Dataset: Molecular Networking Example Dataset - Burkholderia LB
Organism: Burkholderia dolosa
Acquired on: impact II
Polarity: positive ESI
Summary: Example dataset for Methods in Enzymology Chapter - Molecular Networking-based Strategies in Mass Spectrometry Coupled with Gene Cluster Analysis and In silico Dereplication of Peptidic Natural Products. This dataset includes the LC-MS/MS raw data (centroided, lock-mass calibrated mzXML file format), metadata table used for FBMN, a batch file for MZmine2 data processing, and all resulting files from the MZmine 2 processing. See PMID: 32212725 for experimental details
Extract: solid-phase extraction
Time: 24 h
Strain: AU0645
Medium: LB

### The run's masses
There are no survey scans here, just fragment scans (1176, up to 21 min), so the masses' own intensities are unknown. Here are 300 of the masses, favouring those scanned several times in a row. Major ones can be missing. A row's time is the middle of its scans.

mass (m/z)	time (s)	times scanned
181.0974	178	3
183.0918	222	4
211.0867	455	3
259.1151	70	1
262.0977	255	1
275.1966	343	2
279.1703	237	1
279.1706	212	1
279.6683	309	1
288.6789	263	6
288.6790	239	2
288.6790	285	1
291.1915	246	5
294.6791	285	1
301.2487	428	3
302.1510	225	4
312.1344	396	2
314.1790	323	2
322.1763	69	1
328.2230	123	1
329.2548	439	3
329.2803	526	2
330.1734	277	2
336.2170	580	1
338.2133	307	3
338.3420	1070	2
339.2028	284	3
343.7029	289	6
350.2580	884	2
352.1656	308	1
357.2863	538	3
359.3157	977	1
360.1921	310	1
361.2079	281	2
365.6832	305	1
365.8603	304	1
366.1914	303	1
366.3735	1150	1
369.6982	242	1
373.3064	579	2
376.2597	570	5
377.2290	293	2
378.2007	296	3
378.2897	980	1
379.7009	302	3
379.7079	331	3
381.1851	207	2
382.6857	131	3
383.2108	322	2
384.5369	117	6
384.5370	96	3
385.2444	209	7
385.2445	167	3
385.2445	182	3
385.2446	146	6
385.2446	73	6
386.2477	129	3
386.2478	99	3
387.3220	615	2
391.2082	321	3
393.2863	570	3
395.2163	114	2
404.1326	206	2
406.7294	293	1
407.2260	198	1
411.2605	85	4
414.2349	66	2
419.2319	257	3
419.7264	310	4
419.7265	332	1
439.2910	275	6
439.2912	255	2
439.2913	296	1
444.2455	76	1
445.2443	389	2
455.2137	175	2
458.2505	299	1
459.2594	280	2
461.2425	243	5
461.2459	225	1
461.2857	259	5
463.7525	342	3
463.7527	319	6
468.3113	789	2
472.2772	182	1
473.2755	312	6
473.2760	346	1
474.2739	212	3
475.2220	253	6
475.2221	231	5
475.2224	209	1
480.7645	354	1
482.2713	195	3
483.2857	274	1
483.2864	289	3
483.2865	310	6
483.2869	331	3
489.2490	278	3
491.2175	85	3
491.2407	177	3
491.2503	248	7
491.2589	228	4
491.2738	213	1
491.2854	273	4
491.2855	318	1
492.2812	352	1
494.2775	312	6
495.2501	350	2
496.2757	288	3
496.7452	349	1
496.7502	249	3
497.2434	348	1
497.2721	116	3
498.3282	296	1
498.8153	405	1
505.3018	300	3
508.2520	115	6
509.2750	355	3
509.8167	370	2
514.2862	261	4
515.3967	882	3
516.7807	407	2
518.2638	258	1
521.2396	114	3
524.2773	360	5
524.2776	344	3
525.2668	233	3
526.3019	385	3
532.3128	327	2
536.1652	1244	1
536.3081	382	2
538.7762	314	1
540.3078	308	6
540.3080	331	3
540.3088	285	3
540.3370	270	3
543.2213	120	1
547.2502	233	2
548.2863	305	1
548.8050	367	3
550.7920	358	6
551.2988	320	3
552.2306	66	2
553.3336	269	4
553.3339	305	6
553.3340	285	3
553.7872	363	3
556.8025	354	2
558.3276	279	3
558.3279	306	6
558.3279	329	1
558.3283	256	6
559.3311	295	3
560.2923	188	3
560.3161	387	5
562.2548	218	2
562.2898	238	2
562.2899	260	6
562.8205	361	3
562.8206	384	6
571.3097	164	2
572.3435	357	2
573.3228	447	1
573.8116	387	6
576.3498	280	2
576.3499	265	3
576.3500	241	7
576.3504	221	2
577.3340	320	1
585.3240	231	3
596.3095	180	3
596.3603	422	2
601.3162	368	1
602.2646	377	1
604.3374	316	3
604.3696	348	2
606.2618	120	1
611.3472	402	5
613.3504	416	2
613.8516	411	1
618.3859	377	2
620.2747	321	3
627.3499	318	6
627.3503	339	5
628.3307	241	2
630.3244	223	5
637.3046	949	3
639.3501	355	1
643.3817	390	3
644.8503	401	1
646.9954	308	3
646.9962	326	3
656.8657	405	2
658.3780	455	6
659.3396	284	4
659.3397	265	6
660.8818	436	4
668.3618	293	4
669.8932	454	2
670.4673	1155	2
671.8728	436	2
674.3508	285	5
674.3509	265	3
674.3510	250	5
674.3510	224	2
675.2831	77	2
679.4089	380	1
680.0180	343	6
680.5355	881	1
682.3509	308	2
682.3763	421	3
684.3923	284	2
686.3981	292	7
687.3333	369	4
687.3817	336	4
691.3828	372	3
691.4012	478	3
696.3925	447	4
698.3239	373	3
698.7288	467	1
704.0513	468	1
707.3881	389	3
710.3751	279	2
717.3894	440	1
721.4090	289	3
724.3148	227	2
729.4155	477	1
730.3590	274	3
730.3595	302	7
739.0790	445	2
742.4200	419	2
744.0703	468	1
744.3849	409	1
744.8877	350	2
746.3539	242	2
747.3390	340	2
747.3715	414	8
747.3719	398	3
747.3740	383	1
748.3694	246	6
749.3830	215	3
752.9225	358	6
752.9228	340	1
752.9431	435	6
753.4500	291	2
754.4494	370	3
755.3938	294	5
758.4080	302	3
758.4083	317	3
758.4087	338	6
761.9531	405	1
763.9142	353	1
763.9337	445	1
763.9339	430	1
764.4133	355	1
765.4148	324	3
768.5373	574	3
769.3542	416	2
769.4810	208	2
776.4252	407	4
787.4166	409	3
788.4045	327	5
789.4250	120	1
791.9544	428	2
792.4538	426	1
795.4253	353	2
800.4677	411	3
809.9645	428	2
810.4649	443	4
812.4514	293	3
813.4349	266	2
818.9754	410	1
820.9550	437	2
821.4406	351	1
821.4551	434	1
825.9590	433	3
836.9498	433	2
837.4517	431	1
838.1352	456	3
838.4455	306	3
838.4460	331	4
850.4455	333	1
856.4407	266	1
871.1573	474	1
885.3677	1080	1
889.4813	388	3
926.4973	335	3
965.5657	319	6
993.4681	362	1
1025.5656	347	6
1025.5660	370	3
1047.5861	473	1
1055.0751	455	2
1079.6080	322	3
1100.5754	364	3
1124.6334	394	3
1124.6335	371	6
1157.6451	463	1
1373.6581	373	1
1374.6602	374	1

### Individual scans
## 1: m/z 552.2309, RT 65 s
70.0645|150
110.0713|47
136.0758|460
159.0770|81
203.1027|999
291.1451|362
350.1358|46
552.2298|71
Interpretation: [M+H]+ of C24H33N5O10; a weak lead is CC(NC(=O)C(N)CC(=O)O)C(=O)NC(Cc1ccc(O)cc1)C(=O)N1CCCC1C(=O)NC(CO)C(=O)O or something close to it. Class: Polypeptides.
Structure candidates for C24H33N5O10 [M+H]+, most likely first: CC(NC(=O)C(N)CC(=O)O)C(=O)NC(Cc1ccc(O)cc1)C(=O)N1CCCC1C(=O)NC(CO)C(=O)O 24% | NCC(=O)NC(CCC(=O)O)C(=O)NC(Cc1ccc(O)cc1)C(=O)N1CCCC1C(=O)NC(CO)C(=O)O (in silico) 3% | not listed 73%
Peaks: 70.0645 C4H8N+ | 110.0713 C5H8N3+ | 136.0758 C8H10NO+ | 159.0770 C6H11N2O3+ | 203.1027 C8H15N2O4+ | 552.2298 C24H34N5O10+ precursor

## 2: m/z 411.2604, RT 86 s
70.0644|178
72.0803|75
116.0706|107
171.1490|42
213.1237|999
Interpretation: [M+H]+ of C20H34N4O5; probably CC(C)C(N)C(=O)NC(C(=O)N1CCCC1C(=O)N1CCCC1C(=O)O)C(C)C or a near isomer. Class: Polypeptides.
Peaks: 70.0644 C4H8N+ | 72.0803 C4H10N+ | 116.0706 C5H10NO2+ | 171.1490 C9H19N2O+ | 213.1237 C10H17N2O3+ loss of C10H18N2O2

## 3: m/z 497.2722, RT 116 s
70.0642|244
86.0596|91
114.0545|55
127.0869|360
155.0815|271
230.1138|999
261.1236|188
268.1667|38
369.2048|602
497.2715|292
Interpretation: [M+H]+ of C22H36N6O7; a weak lead is CCC(C)C(NC(=O)C1CCCN1C(=O)CN)C(=O)N1CCCC1C(=O)NC(CC(N)=O)C(=O)O or something close to it. Class: Polypeptides.
Structure candidates for C22H36N6O7 [M+H]+, most likely first: CCC(C)C(NC(=O)C1CCCN1C(=O)CN)C(=O)N1CCCC1C(=O)NC(CC(N)=O)C(=O)O 21% | CC(C)CC(NC(=O)C1CCCN1C(=O)CN)C(=O)N1CCCC1C(=O)NC(CC(N)=O)C(=O)O (in silico) 5% | CCC(C)C(NC(=O)CNC(=O)C1CCCN1)C(=O)N1CCCC1C(=O)NC(CC(N)=O)C(=O)O (in silico) 3% | not listed 71%
Peaks: 70.0642 C4H8N+ | 86.0596 C4H8NO+ | 114.0545 C5H8NO2+ | 127.0869 C6H11N2O+ | 155.0815 C7H11N2O2+ | 230.1138 C9H16N3O4+ | 261.1236 C14H17N2O3+ | 497.2715 C22H37N6O7+ precursor

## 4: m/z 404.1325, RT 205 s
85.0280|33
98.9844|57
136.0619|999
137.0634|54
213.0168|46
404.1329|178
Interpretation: [M+H]+ of C14H22N5O7P; a weak lead is B-Factor, CCCCOP(=O)(O)OC1C(CO)OC(n2cnc3c(N)ncnc32)C1O or something close to it. Class: Purine nucleotides.
Structure candidates for C14H22N5O7P [M+H]+, most likely first: B-Factor, CCCCOP(=O)(O)OC1C(CO)OC(n2cnc3c(N)ncnc32)C1O 25% | not listed 75%

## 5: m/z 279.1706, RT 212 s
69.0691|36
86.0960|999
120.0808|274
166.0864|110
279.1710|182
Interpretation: [M+H]+ of C15H22N2O3; a weak lead is H-Leu-Phe-OH, CC(C)CC(N)C(=O)NC(Cc1ccccc1)C(=O)O or something close to it. Class: Carboxylic acids and derivatives.
Peaks: 86.0960 C5H12N+ loss of C10H11NO3 | 120.0808 C8H10N+ loss of C7H13NO3 | 166.0864 C9H12NO2+ loss of C6H11NO | 279.1710 C15H23N2O3+ precursor

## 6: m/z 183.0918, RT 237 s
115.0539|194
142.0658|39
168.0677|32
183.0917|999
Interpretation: [M+H]+ of C12H10N2: Harman, Cc1nccc2c1[nH]c1ccccc12. Class: Harmala alkaloids.
Structure candidates for C12H10N2 [M+H]+, most likely first: Harman, Cc1nccc2c1[nH]c1ccccc12 92% | not listed 8%
Peaks: 115.0539 C9H7+ loss of C3H4N2 | 142.0658 C10H8N+ loss of C2H3N | 183.0917 C12H11N2+ precursor

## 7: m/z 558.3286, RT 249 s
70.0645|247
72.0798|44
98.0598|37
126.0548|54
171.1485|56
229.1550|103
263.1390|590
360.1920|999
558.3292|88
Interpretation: [M+H]+ of C29H43N5O6; probably CC(C)C(N)C(=O)NC(C(=O)N1CCCC1C(=O)N1CCCC1C(=O)NC(Cc1ccccc1)C(=O)O)C(C)C or a near isomer. Class: Polypeptides.
Peaks: 70.0645 C4H8N+ | 72.0798 C4H10N+ | 126.0548 C6H8NO2+ | 171.1485 C9H19N2O+ | 229.1550 C11H21N2O3+ | 263.1390 C14H19N2O3+ | 360.1920 C19H26N3O4+ loss of C10H18N2O2 | 558.3292 C29H44N5O6+ precursor

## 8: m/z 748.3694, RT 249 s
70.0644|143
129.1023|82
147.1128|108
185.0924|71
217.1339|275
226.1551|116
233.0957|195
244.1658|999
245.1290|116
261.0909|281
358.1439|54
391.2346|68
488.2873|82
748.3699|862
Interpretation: [M+H]+ of C35H53N7O9S; probably CSCCC(NC(=O)C(N)CCC(=O)O)C(=O)N1CCCC1C(=O)NC(Cc1ccccc1)C(=O)N1CCCC1C(=O)NC(CCCCN)C(=O)O or a near isomer. Class: Polypeptides.
Peaks: 70.0644 C4H8N+ | 129.1023 C6H13N2O+ | 147.1128 C6H15N2O2+ | 185.0924 C8H13N2O3+ | 217.1339 C13H17N2O+ | 226.1551 C11H20N3O2+ | 244.1658 C11H22N3O3+ | 245.1290 C14H17N2O2+ | 748.3699 C35H54N7O9S+ precursor

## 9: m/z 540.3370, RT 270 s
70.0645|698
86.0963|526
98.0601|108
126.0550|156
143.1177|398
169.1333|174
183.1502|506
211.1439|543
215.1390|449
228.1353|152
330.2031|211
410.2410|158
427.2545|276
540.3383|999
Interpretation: [M+H]+ of C26H45N5O7; a weak lead is CCC(C)C(N)C(=O)N1CCCC1C(=O)N1CCCC1C(=O)NC(CC(C)C)C(=O)NC(C(=O)O)C(C)O or something close to it.
Structure candidates for C26H45N5O7 [M+H]+, most likely first: CCC(C)C(N)C(=O)N1CCCC1C(=O)N1CCCC1C(=O)NC(CC(C)C)C(=O)NC(C(=O)O)C(C)O 28% | CCC(C)C(N)C(=O)N1CCCC1C(=O)N1CCCC1C(=O)NC(C(=O)NC(C(=O)O)C(C)O)C(C)CC (in silico) 3% | CC(C)CC(N)C(=O)N1CCCC1C(=O)N1CCCC1C(=O)NC(CC(C)C)C(=O)NC(C(=O)O)C(C)O (in silico) 3% | not listed 66%
Peaks: 70.0645 C4H8N+ | 86.0963 C5H12N+ | 98.0601 C5H8NO+ | 126.0550 C6H8NO2+ | 143.1177 C7H15N2O+ | 169.1333 C9H17N2O+ | 183.1502 C10H19N2O+ | 211.1439 C11H19N2O2+ | 215.1390 C10H19N2O3+ | 228.1353 C10H18N3O3+ | 540.3383 C26H46N5O7+ precursor

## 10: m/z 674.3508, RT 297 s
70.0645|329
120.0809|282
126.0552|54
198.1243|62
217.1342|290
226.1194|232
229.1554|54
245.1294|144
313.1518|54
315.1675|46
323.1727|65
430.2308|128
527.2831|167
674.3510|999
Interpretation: [M+H]+ of C32H47N7O9; probably CC(C)C(NC(=O)C(CO)NC(=O)C(CCC(N)=O)NC(=O)C1CCCN1C(=O)C1CCCN1C(=O)C(N)Cc1ccccc1)C(=O)O or a near isomer. Class: Polypeptides.
Peaks: 70.0645 C4H8N+ | 120.0809 C8H10N+ | 126.0552 C6H8NO2+ | 198.1243 C9H16N3O2+ | 217.1342 C13H17N2O+ | 226.1194 C10H16N3O3+ | 229.1554 C11H21N2O3+ | 245.1294 C14H17N2O2+ | 674.3510 C32H48N7O9+ precursor

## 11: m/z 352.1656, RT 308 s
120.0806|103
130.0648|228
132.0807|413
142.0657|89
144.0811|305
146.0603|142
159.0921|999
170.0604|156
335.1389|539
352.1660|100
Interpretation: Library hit: Trp-Phe; C20H21N3O3; [M+H]+; NC(Cc1c[nH]c2ccccc12)C(=O)NC(Cc1ccccc1)C(=O)O. Compound class: Organic acids and derivatives / Carboxylic acids and derivatives.
Peaks: 120.0806 C8H10N+ phenylalanine immonium | 130.0648 C9H8N+ indolylmethyl (quinolinium) | 132.0807 C9H10N+ | 142.0657 C10H8N+ | 144.0811 C10H10N+ | 146.0603 C9H8NO+ | 159.0921 C10H11N2+ tryptophan immonium | 170.0604 C11H8NO+ loss of C9H14N2O2 | 335.1389 C20H19N2O3+ loss of NH3 | 352.1660 C20H22N3O3+ precursor

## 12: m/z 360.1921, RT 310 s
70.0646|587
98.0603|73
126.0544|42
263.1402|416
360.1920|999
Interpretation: [M+H]+ of C19H25N3O4; a weak lead is Pro-Pro-Phe, O=C(O)C(Cc1ccccc1)NC(=O)C1CCCN1C(=O)C1CCCN1 or something close to it.
Structure candidates for C19H25N3O4 [M+H]+, most likely first: Pro-Pro-Phe, O=C(O)C(Cc1ccccc1)NC(=O)C1CCCN1C(=O)C1CCCN1 43% | not listed 57%
Peaks: 70.0646 C4H8N+ | 98.0603 C5H8NO+ | 126.0544 C6H8NO2+ | 263.1402 C14H19N2O3+ loss of C5H7NO | 360.1920 C19H26N3O4+ precursor

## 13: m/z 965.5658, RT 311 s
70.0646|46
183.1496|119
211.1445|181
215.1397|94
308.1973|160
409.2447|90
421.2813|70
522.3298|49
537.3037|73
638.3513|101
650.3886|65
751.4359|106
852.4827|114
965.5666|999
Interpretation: [M+H]+ of C45H76N10O13; a weak lead is CCC(C)C(N)C(=O)N1CCCC1C(=O)N1CCCC1C(=O)NC(CC(C)C)C(=O)NC(C(=O)NC(CCC(N)=O)C(=O)NC(C(=O)N1CCCC1C(=O)NC(C(=O)O)C(C)C)C(C)O)C(C)O or something close to it.
Peaks: 70.0646 C4H8N+ | 183.1496 C10H19N2O+ | 211.1445 C11H19N2O2+ | 215.1397 C10H19N2O3+ | 308.1973 C16H26N3O3+ | 965.5666 C45H77N10O13+ precursor

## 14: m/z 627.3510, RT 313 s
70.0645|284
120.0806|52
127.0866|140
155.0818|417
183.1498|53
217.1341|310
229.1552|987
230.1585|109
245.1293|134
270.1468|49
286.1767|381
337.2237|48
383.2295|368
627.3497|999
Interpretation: [M+H]+ of C32H46N6O7; probably Isoleucine, L-prolyl-phenylalanyl-prolylglycyl-prolyl-, CCC(C)C(NC(=O)C1CCCN1C(=O)CNC(=O)C1CCCN1C(=O)C(Cc1ccccc1)NC(=O)C1CCCN1)C(=O)O or a near isomer. Class: Polypeptides.
Peaks: 70.0645 C4H8N+ | 120.0806 C8H10N+ | 127.0866 C6H11N2O+ | 155.0818 C7H11N2O2+ | 183.1498 C10H19N2O+ | 217.1341 C13H17N2O+ | 229.1552 C11H21N2O3+ | 245.1293 C14H17N2O2+ | 286.1767 C13H24N3O4+ | 627.3497 C32H47N6O7+ precursor

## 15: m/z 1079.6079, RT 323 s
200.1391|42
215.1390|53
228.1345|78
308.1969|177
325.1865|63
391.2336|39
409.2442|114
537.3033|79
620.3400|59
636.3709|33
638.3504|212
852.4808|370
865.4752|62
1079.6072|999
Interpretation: [M+H]+ of C49H82N12O15; a weak lead is CCC(C)C(NC(=O)C(N)CC(N)=O)C(=O)N1CCCC1C(=O)N1CCCC1C(=O)NC(CC(C)C)C(=O)NC(C(=O)NC(CCC(N)=O)C(=O)NC(C(=O)N1CCCC1C(=O)NC(C(=O)O)C(C)C)C(C)O)C(C)O or something close to it. Class: Polypeptides.
Structure candidates for C49H82N12O15 [M+H]+, most likely first: CCC(C)C(NC(=O)C(N)CC(N)=O)C(=O)N1CCCC1C(=O)N1CCCC1C(=O)NC(CC(C)C)C(=O)NC(C(=O)NC(CCC(N)=O)C(=O)NC(C(=O)N1CCCC1C(=O)NC(C(=O)O)C(C)C)C(C)O)C(C)O 23% | not listed 77%
Peaks: 200.1391 C9H18N3O2+ | 215.1390 C10H19N2O3+ | 228.1345 C10H18N3O3+ | 1079.6072 C49H83N12O15+ precursor

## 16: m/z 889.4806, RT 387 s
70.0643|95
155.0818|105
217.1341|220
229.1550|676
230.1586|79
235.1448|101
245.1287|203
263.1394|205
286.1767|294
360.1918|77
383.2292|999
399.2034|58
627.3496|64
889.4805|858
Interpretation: [M+H]+ of C46H64N8O10; a weak lead is CCC(C)C(NC(=O)C1CCCN1C(=O)CNC(=O)C1CCCN1C(=O)C(Cc1ccccc1)NC(=O)C1CCCN1C(=O)C(Cc1ccc(O)cc1)NC(=O)C(N)C(C)C)C(=O)O or something close to it. Class: Carboxylic acids and derivatives.
Structure candidates for C46H64N8O10 [M+H]+, most likely first: CCC(C)C(NC(=O)C1CCCN1C(=O)CNC(=O)C1CCCN1C(=O)C(Cc1ccccc1)NC(=O)C1CCCN1C(=O)C(Cc1ccc(O)cc1)NC(=O)C(N)C(C)C)C(=O)O 37% | CCC(C)C(NC(=O)C1CCCN1C(=O)CNC(=O)C1CCCN1C(=O)C(Cc1ccccc1)NC(=O)C1CCCN1C(=O)C(NC(=O)C(N)Cc1ccc(O)cc1)C(C)C)C(=O)O (in silico) 3% | not listed 60%
Peaks: 70.0643 C4H8N+ | 155.0818 C7H11N2O2+ | 217.1341 C13H17N2O+ | 229.1550 C11H21N2O3+ | 235.1448 C13H19N2O2+ | 245.1287 C14H17N2O2+ | 263.1394 C14H19N2O3+ | 889.4805 C46H65N8O10+ precursor

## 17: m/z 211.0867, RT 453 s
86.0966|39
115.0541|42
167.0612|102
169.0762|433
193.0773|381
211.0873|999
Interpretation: [M+H]+ of C13H10N2O; best candidate, uncertain: 1-acetyl beta carboline, CC(=O)c1nccc2c1[nH]c1ccccc12.
Structure candidates for C13H10N2O [M+H]+, most likely first: 1-acetyl beta carboline, CC(=O)c1nccc2c1[nH]c1ccccc12 57% | 1-(9H-pyrido[3,4-b]indol-3-yl)ethanone, CC(=O)c1cc2c(cn1)[nH]c1ccccc12 4% | not listed 39%
Peaks: 115.0541 C9H7+ loss of C4H4N2O | 167.0612 C11H7N2+ loss of C2H4O | 169.0762 C11H9N2+ loss of C2H2O | 193.0773 C13H9N2+ loss of H2O | 211.0873 C13H11N2O+ precursor

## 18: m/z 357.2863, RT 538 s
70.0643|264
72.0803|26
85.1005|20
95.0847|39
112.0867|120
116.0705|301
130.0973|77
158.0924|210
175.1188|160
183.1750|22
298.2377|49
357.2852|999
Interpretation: Tentative: Arg-C12:0 (C18H36N4O3, [M+H]+), CCCCCCCCCCCC(=O)NC(CCCN=C(N)N)C(=O)O, or a close isomer. Chain isomers are possible. Belongs to Organic acids and derivatives / Carboxylic acids and derivatives.
Peaks: 70.0643 C4H8N+ | 72.0803 C4H10N+ | 85.1005 C6H13+ | 95.0847 C7H11+ | 112.0867 C5H10N3+ | 116.0705 C5H10NO2+ | 130.0973 C5H12N3O+ | 158.0924 C6H12N3O2+ loss of C12H25NO | 175.1188 C6H15N4O2+ loss of C12H22O | 183.1750 C12H23O+ loss of C6H14N4O2 | 298.2377 C17H32NO3+ loss of CH5N3 | 357.2852 C18H37N4O3+ precursor

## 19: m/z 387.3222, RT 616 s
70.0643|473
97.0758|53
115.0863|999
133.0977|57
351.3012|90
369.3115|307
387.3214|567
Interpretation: [M+H]+ of C21H42N2O4; a weak lead is 3-hydroxyhexadecanoyl ornithine, CCCCCCCCCCCCCC(O)CC(=O)NC(CCCN)C(=O)O or something close to it. Class: Carboxylic acids and derivatives.
Peaks: 70.0643 C4H8N+ | 97.0758 C5H9N2+ | 115.0863 C5H11N2O+ | 133.0977 C5H13N2O2+ | 351.3012 C21H39N2O2+ loss of 2 H2O | 369.3115 C21H41N2O3+ loss of H2O | 387.3214 C21H43N2O4+ precursor

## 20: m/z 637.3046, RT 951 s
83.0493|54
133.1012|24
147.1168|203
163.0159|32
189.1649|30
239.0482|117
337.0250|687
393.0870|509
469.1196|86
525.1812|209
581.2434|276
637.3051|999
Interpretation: [M+H]+ of C33H50O8P2; best candidate, uncertain: CC(C)(C)c1ccc(OP2(=O)OCC3(CO2)COP(=O)(Oc2ccc(C(C)(C)C)cc2C(C)(C)C)OC3)c(C(C)(C)C)c1.
Structure candidates for C33H50O8P2 [M+H]+, most likely first: CC(C)(C)c1ccc(OP2(=O)OCC3(CO2)COP(=O)(Oc2ccc(C(C)(C)C)cc2C(C)(C)C)OC3)c(C(C)(C)C)c1 64% | not listed 36%
Peaks: 83.0493 C5H7O+ | 147.1168 C11H15+ | 163.0159 C5H8O4P+ | 189.1649 C14H21+ | 393.0870 C15H23O8P2+ | 469.1196 C21H27O8P2+ loss of C12H24 | 525.1812 C25H35O8P2+ loss of C8H16 | 581.2434 C29H43O8P2+ loss of C4H8 | 637.3051 C33H51O8P2+ precursor

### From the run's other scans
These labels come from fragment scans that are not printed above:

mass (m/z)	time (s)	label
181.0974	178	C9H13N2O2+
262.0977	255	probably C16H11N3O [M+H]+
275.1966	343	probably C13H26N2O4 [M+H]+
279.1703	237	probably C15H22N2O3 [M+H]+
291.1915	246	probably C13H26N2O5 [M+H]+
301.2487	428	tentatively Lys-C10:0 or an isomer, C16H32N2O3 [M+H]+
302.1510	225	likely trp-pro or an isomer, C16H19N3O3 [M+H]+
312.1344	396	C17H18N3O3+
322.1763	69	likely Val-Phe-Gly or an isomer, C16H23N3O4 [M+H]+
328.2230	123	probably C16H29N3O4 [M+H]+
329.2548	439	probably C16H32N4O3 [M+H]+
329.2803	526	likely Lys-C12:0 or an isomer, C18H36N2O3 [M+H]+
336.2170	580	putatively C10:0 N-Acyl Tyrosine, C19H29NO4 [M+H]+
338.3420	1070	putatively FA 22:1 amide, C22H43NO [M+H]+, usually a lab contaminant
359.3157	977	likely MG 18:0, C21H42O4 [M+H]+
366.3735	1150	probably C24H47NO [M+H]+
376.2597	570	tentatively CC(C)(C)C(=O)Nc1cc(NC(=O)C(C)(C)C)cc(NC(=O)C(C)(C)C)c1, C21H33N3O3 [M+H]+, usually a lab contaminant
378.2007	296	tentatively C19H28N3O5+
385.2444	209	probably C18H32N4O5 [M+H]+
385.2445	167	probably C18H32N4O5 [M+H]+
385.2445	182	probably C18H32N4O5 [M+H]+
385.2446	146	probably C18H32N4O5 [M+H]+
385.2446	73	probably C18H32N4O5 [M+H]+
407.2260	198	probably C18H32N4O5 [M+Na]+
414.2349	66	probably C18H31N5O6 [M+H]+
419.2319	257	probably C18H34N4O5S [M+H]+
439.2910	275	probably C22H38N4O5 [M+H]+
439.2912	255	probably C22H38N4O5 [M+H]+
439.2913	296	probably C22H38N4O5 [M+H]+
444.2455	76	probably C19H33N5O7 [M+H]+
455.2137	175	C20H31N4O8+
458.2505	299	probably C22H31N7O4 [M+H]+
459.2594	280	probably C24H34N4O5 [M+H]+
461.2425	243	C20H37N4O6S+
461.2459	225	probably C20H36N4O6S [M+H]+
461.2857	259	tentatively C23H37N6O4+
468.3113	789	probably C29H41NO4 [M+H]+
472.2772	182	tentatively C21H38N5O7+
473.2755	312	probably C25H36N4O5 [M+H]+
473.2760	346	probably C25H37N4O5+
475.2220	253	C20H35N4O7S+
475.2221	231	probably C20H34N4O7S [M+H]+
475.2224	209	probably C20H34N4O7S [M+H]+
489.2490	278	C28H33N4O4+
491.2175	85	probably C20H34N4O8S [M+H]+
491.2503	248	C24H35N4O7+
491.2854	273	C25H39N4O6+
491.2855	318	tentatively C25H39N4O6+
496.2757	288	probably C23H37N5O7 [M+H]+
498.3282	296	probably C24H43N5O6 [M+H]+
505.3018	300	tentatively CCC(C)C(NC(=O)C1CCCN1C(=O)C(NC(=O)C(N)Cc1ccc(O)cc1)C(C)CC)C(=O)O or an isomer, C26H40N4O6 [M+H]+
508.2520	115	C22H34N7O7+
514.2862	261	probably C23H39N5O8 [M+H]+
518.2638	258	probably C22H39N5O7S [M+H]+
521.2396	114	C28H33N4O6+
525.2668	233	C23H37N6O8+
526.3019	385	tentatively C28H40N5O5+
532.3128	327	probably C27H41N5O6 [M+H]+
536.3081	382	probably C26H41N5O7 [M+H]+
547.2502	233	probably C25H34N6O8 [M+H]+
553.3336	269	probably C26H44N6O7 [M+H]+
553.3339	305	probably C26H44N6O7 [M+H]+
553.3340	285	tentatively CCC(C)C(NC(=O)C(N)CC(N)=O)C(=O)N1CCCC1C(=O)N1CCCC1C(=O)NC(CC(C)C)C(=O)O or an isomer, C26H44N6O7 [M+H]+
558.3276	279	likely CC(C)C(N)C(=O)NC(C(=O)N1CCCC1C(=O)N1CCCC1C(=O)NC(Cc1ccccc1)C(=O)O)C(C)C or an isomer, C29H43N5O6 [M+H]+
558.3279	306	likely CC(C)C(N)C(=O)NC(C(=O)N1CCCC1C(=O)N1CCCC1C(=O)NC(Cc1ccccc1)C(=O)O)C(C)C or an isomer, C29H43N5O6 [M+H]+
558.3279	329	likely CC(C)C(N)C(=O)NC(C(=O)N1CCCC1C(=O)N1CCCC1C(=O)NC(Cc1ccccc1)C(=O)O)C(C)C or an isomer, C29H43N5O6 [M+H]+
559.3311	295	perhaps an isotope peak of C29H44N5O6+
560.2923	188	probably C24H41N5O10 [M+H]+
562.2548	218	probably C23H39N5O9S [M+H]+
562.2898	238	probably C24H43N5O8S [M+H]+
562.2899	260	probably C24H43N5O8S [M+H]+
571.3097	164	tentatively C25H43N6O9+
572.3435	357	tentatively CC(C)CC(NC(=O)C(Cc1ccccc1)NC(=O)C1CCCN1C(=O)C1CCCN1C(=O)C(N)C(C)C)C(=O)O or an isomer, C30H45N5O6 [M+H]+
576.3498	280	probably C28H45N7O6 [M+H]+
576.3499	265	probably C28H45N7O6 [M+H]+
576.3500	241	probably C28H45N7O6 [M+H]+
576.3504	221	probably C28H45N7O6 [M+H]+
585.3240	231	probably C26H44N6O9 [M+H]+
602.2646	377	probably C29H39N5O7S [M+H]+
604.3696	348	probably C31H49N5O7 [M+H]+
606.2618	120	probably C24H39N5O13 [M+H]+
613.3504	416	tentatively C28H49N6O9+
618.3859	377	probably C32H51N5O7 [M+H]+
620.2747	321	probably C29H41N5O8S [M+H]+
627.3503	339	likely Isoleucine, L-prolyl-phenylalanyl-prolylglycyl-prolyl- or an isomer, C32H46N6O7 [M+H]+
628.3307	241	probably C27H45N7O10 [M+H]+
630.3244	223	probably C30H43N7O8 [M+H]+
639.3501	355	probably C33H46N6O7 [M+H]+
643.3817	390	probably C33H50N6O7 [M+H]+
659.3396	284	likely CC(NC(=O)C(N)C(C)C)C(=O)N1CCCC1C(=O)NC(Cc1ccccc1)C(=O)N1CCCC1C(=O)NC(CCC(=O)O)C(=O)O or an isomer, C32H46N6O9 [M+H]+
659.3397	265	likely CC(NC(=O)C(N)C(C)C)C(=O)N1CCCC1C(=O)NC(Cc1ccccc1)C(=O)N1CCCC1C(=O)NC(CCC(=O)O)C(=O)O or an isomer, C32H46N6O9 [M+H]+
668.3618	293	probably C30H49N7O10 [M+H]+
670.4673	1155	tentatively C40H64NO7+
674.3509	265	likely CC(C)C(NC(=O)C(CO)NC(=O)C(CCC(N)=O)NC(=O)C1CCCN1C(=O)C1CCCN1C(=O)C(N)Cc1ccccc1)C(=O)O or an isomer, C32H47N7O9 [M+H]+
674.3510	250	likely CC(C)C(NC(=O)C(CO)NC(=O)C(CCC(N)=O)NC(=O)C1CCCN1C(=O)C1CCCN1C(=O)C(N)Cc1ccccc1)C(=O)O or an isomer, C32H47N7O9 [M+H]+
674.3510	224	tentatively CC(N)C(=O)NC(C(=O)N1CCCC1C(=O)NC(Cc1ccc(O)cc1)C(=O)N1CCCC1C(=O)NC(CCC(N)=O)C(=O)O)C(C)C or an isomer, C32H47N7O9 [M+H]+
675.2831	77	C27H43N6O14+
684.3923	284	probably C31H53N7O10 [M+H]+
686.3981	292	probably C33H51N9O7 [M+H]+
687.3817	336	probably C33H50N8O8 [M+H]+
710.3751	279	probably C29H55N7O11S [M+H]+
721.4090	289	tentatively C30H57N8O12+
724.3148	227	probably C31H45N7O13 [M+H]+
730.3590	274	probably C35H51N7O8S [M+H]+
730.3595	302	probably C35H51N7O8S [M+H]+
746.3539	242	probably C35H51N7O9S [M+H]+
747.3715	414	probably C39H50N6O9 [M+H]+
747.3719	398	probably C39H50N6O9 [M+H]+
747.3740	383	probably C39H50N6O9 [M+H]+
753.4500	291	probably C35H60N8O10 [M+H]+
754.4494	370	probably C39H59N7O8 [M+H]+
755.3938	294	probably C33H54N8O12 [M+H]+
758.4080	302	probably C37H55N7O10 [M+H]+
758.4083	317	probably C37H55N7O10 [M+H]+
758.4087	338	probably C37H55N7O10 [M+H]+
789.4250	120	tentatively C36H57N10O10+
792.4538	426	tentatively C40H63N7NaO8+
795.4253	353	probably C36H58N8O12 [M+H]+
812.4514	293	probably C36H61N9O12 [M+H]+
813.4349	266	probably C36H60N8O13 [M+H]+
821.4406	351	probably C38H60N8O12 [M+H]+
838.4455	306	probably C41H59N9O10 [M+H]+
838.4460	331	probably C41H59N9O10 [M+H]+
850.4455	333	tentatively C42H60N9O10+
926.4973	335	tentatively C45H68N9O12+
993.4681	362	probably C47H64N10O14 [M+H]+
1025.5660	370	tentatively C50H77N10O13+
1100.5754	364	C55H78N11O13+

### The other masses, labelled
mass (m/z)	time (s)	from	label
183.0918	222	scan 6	Harman, C12H10N2 [M+H]+
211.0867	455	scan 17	tentatively 1-acetyl beta carboline, C13H10N2O [M+H]+
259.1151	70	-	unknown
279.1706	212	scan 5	tentatively H-Leu-Phe-OH or an isomer, C15H22N2O3 [M+H]+
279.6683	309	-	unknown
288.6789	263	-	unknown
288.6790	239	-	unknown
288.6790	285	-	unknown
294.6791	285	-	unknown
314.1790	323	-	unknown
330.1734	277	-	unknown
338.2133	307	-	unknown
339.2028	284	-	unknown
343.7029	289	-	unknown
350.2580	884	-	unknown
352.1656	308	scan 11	putatively Trp-Phe, C20H21N3O3 [M+H]+
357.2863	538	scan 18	tentatively Arg-C12:0 or an isomer, C18H36N4O3 [M+H]+
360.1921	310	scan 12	tentatively Pro-Pro-Phe or an isomer, C19H25N3O4 [M+H]+
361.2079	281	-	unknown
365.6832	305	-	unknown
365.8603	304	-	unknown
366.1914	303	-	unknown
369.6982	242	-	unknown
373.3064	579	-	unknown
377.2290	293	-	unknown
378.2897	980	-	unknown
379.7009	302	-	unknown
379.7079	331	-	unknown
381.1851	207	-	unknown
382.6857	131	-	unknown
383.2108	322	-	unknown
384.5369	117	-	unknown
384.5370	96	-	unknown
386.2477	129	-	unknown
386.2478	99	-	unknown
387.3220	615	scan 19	tentatively 3-hydroxyhexadecanoyl ornithine or an isomer, C21H42N2O4 [M+H]+
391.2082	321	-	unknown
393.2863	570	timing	probably [M+NH4]+ of the molecule that gives 376.2597 (C21H33N3O3), usually a lab contaminant
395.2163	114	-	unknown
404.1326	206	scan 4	tentatively B-Factor or an isomer, C14H22N5O7P [M+H]+
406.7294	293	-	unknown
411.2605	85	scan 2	likely CC(C)C(N)C(=O)NC(C(=O)N1CCCC1C(=O)N1CCCC1C(=O)O)C(C)C or an isomer, C20H34N4O5 [M+H]+
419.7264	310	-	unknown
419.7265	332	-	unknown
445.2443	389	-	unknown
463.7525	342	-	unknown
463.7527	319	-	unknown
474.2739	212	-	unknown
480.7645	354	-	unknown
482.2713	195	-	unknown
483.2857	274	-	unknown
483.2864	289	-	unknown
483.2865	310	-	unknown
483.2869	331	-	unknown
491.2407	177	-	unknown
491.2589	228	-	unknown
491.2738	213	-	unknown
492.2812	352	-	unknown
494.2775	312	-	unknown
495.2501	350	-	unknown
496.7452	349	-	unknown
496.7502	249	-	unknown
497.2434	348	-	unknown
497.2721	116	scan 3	tentatively CCC(C)C(NC(=O)C1CCCN1C(=O)CN)C(=O)N1CCCC1C(=O)NC(CC(N)=O)C(=O)O or an isomer, C22H36N6O7 [M+H]+
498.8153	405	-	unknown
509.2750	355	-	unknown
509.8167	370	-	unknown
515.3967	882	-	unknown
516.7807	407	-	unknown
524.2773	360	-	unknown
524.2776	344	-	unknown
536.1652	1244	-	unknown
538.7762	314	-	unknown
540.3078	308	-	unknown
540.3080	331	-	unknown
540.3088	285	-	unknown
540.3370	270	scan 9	tentatively CCC(C)C(N)C(=O)N1CCCC1C(=O)N1CCCC1C(=O)NC(CC(C)C)C(=O)NC(C(=O)O)C(C)O or an isomer, C26H45N5O7 [M+H]+
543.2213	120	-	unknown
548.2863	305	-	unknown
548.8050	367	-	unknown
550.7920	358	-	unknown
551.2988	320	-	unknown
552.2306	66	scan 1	tentatively CC(NC(=O)C(N)CC(=O)O)C(=O)NC(Cc1ccc(O)cc1)C(=O)N1CCCC1C(=O)NC(CO)C(=O)O or an isomer, C24H33N5O10 [M+H]+
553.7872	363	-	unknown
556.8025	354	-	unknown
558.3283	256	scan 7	likely CC(C)C(N)C(=O)NC(C(=O)N1CCCC1C(=O)N1CCCC1C(=O)NC(Cc1ccccc1)C(=O)O)C(C)C or an isomer, C29H43N5O6 [M+H]+
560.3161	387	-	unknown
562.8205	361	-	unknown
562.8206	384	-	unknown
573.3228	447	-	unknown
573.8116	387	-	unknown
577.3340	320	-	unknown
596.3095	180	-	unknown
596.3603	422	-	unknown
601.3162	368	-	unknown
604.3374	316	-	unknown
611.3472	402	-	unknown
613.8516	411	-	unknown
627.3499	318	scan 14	likely Isoleucine, L-prolyl-phenylalanyl-prolylglycyl-prolyl- or an isomer, C32H46N6O7 [M+H]+
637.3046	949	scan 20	tentatively CC(C)(C)c1ccc(OP2(=O)OCC3(CO2)COP(=O)(Oc2ccc(C(C)(C)C)cc2C(C)(C)C)OC3)c(C(C)(C)C)c1, C33H50O8P2 [M+H]+, usually a lab contaminant
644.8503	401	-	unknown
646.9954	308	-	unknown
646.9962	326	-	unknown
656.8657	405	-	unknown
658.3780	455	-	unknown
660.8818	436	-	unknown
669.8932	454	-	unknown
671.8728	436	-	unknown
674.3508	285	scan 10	likely CC(C)C(NC(=O)C(CO)NC(=O)C(CCC(N)=O)NC(=O)C1CCCN1C(=O)C1CCCN1C(=O)C(N)Cc1ccccc1)C(=O)O or an isomer, C32H47N7O9 [M+H]+
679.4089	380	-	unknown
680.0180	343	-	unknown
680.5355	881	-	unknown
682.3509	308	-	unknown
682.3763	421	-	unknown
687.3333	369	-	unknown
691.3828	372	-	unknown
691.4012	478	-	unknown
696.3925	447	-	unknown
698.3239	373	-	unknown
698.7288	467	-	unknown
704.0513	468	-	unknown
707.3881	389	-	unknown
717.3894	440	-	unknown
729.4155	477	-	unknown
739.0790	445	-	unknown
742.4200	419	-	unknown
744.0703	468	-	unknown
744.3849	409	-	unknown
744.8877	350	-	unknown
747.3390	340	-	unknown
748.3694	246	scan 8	likely CSCCC(NC(=O)C(N)CCC(=O)O)C(=O)N1CCCC1C(=O)NC(Cc1ccccc1)C(=O)N1CCCC1C(=O)NC(CCCCN)C(=O)O or an isomer, C35H53N7O9S [M+H]+
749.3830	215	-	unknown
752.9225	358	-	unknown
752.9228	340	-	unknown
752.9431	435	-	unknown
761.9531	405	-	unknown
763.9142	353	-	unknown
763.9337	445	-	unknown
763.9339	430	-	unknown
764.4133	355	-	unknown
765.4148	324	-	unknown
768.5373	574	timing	probably [2M+NH4]+ of the molecule that gives 376.2597 (C21H33N3O3), usually a lab contaminant
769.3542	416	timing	probably [M+Na]+ of the molecule that gives 747.3715 (C39H50N6O9)
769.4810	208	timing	probably [2M+H]+ of the molecule that gives 385.2444 (C18H32N4O5)
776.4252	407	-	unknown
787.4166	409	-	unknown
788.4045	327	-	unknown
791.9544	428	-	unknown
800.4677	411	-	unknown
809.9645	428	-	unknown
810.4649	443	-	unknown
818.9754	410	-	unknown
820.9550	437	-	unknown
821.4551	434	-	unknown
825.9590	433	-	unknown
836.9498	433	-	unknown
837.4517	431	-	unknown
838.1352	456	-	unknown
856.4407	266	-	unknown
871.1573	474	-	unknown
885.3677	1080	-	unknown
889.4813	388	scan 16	tentatively CCC(C)C(NC(=O)C1CCCN1C(=O)CNC(=O)C1CCCN1C(=O)C(Cc1ccccc1)NC(=O)C1CCCN1C(=O)C(Cc1ccc(O)cc1)NC(=O)C(N)C(C)C)C(=O)O or an isomer, C46H64N8O10 [M+H]+
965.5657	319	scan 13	tentatively CCC(C)C(N)C(=O)N1CCCC1C(=O)N1CCCC1C(=O)NC(CC(C)C)C(=O)NC(C(=O)NC(CCC(N)=O)C(=O)NC(C(=O)N1CCCC1C(=O)NC(C(=O)O)C(C)C)C(C)O)C(C)O or an isomer, C45H76N10O13 [M+H]+
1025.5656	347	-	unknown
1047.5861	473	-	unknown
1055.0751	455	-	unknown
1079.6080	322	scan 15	tentatively CCC(C)C(NC(=O)C(N)CC(N)=O)C(=O)N1CCCC1C(=O)N1CCCC1C(=O)NC(CC(C)C)C(=O)NC(C(=O)NC(CCC(N)=O)C(=O)NC(C(=O)N1CCCC1C(=O)NC(C(=O)O)C(C)C)C(C)O)C(C)O or an isomer, C49H82N12O15 [M+H]+
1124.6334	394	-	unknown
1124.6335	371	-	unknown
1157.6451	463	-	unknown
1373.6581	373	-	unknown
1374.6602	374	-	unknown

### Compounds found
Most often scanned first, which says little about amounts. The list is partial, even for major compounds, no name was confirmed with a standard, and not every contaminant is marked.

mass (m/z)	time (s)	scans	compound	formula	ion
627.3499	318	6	likely Isoleucine, L-prolyl-phenylalanyl-prolylglycyl-prolyl- or an isomer	C32H46N6O7	[M+H]+
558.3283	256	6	likely CC(C)C(N)C(=O)NC(C(=O)N1CCCC1C(=O)N1CCCC1C(=O)NC(Cc1ccccc1)C(=O)O)C(C)C or an isomer	C29H43N5O6	[M+H]+
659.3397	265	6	likely CC(NC(=O)C(N)C(C)C)C(=O)N1CCCC1C(=O)NC(Cc1ccccc1)C(=O)N1CCCC1C(=O)NC(CCC(=O)O)C(=O)O or an isomer	C32H46N6O9	[M+H]+
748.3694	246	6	likely CSCCC(NC(=O)C(N)CCC(=O)O)C(=O)N1CCCC1C(=O)NC(Cc1ccccc1)C(=O)N1CCCC1C(=O)NC(CCCCN)C(=O)O or an isomer	C35H53N7O9S	[M+H]+
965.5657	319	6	tentatively CCC(C)C(N)C(=O)N1CCCC1C(=O)N1CCCC1C(=O)NC(CC(C)C)C(=O)NC(C(=O)NC(CCC(N)=O)C(=O)NC(C(=O)N1CCCC1C(=O)NC(C(=O)O)C(C)C)C(C)O)C(C)O or an isomer	C45H76N10O13	[M+H]+
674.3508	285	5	likely CC(C)C(NC(=O)C(CO)NC(=O)C(CCC(N)=O)NC(=O)C1CCCN1C(=O)C1CCCN1C(=O)C(N)Cc1ccccc1)C(=O)O or an isomer	C32H47N7O9	[M+H]+
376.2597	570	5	tentatively CC(C)(C)C(=O)Nc1cc(NC(=O)C(C)(C)C)cc(NC(=O)C(C)(C)C)c1, usually a lab contaminant	C21H33N3O3	[M+H]+
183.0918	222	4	Harman	C12H10N2	[M+H]+
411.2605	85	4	likely CC(C)C(N)C(=O)NC(C(=O)N1CCCC1C(=O)N1CCCC1C(=O)O)C(C)C or an isomer	C20H34N4O5	[M+H]+
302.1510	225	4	likely trp-pro or an isomer	C16H19N3O3	[M+H]+
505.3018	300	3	tentatively CCC(C)C(NC(=O)C1CCCN1C(=O)C(NC(=O)C(N)Cc1ccc(O)cc1)C(C)CC)C(=O)O or an isomer	C26H40N4O6	[M+H]+
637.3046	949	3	tentatively CC(C)(C)c1ccc(OP2(=O)OCC3(CO2)COP(=O)(Oc2ccc(C(C)(C)C)cc2C(C)(C)C)OC3)c(C(C)(C)C)c1, usually a lab contaminant	C33H50O8P2	[M+H]+
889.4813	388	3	tentatively CCC(C)C(NC(=O)C1CCCN1C(=O)CNC(=O)C1CCCN1C(=O)C(Cc1ccccc1)NC(=O)C1CCCN1C(=O)C(Cc1ccc(O)cc1)NC(=O)C(N)C(C)C)C(=O)O or an isomer	C46H64N8O10	[M+H]+
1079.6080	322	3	tentatively CCC(C)C(NC(=O)C(N)CC(N)=O)C(=O)N1CCCC1C(=O)N1CCCC1C(=O)NC(CC(C)C)C(=O)NC(C(=O)NC(CCC(N)=O)C(=O)NC(C(=O)N1CCCC1C(=O)NC(C(=O)O)C(C)C)C(C)O)C(C)O or an isomer	C49H82N12O15	[M+H]+
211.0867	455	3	tentatively 1-acetyl beta carboline	C13H10N2O	[M+H]+
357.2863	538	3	tentatively Arg-C12:0 or an isomer	C18H36N4O3	[M+H]+
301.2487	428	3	tentatively Lys-C10:0 or an isomer	C16H32N2O3	[M+H]+
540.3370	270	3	tentatively CCC(C)C(N)C(=O)N1CCCC1C(=O)N1CCCC1C(=O)NC(CC(C)C)C(=O)NC(C(=O)O)C(C)O or an isomer	C26H45N5O7	[M+H]+
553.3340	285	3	tentatively CCC(C)C(NC(=O)C(N)CC(N)=O)C(=O)N1CCCC1C(=O)N1CCCC1C(=O)NC(CC(C)C)C(=O)O or an isomer	C26H44N6O7	[M+H]+
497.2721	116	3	tentatively CCC(C)C(NC(=O)C1CCCN1C(=O)CN)C(=O)N1CCCC1C(=O)NC(CC(N)=O)C(=O)O or an isomer	C22H36N6O7	[M+H]+
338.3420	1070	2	putatively FA 22:1 amide, usually a lab contaminant	C22H43NO	[M+H]+
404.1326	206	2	tentatively B-Factor or an isomer	C14H22N5O7P	[M+H]+
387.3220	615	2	tentatively 3-hydroxyhexadecanoyl ornithine or an isomer	C21H42N2O4	[M+H]+
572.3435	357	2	tentatively CC(C)CC(NC(=O)C(Cc1ccccc1)NC(=O)C1CCCN1C(=O)C1CCCN1C(=O)C(N)C(C)C)C(=O)O or an isomer	C30H45N5O6	[M+H]+
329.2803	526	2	likely Lys-C12:0 or an isomer	C18H36N2O3	[M+H]+
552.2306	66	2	tentatively CC(NC(=O)C(N)CC(=O)O)C(=O)NC(Cc1ccc(O)cc1)C(=O)N1CCCC1C(=O)NC(CO)C(=O)O or an isomer	C24H33N5O10	[M+H]+
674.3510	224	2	tentatively CC(N)C(=O)NC(C(=O)N1CCCC1C(=O)NC(Cc1ccc(O)cc1)C(=O)N1CCCC1C(=O)NC(CCC(N)=O)C(=O)O)C(C)C or an isomer	C32H47N7O9	[M+H]+
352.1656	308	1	putatively Trp-Phe	C20H21N3O3	[M+H]+
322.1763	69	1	likely Val-Phe-Gly or an isomer	C16H23N3O4	[M+H]+
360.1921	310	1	tentatively Pro-Pro-Phe or an isomer	C19H25N3O4	[M+H]+
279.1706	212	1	tentatively H-Leu-Phe-OH or an isomer	C15H22N2O3	[M+H]+
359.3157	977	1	likely MG 18:0	C21H42O4	[M+H]+
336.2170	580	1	putatively C10:0 N-Acyl Tyrosine	C19H29NO4	[M+H]+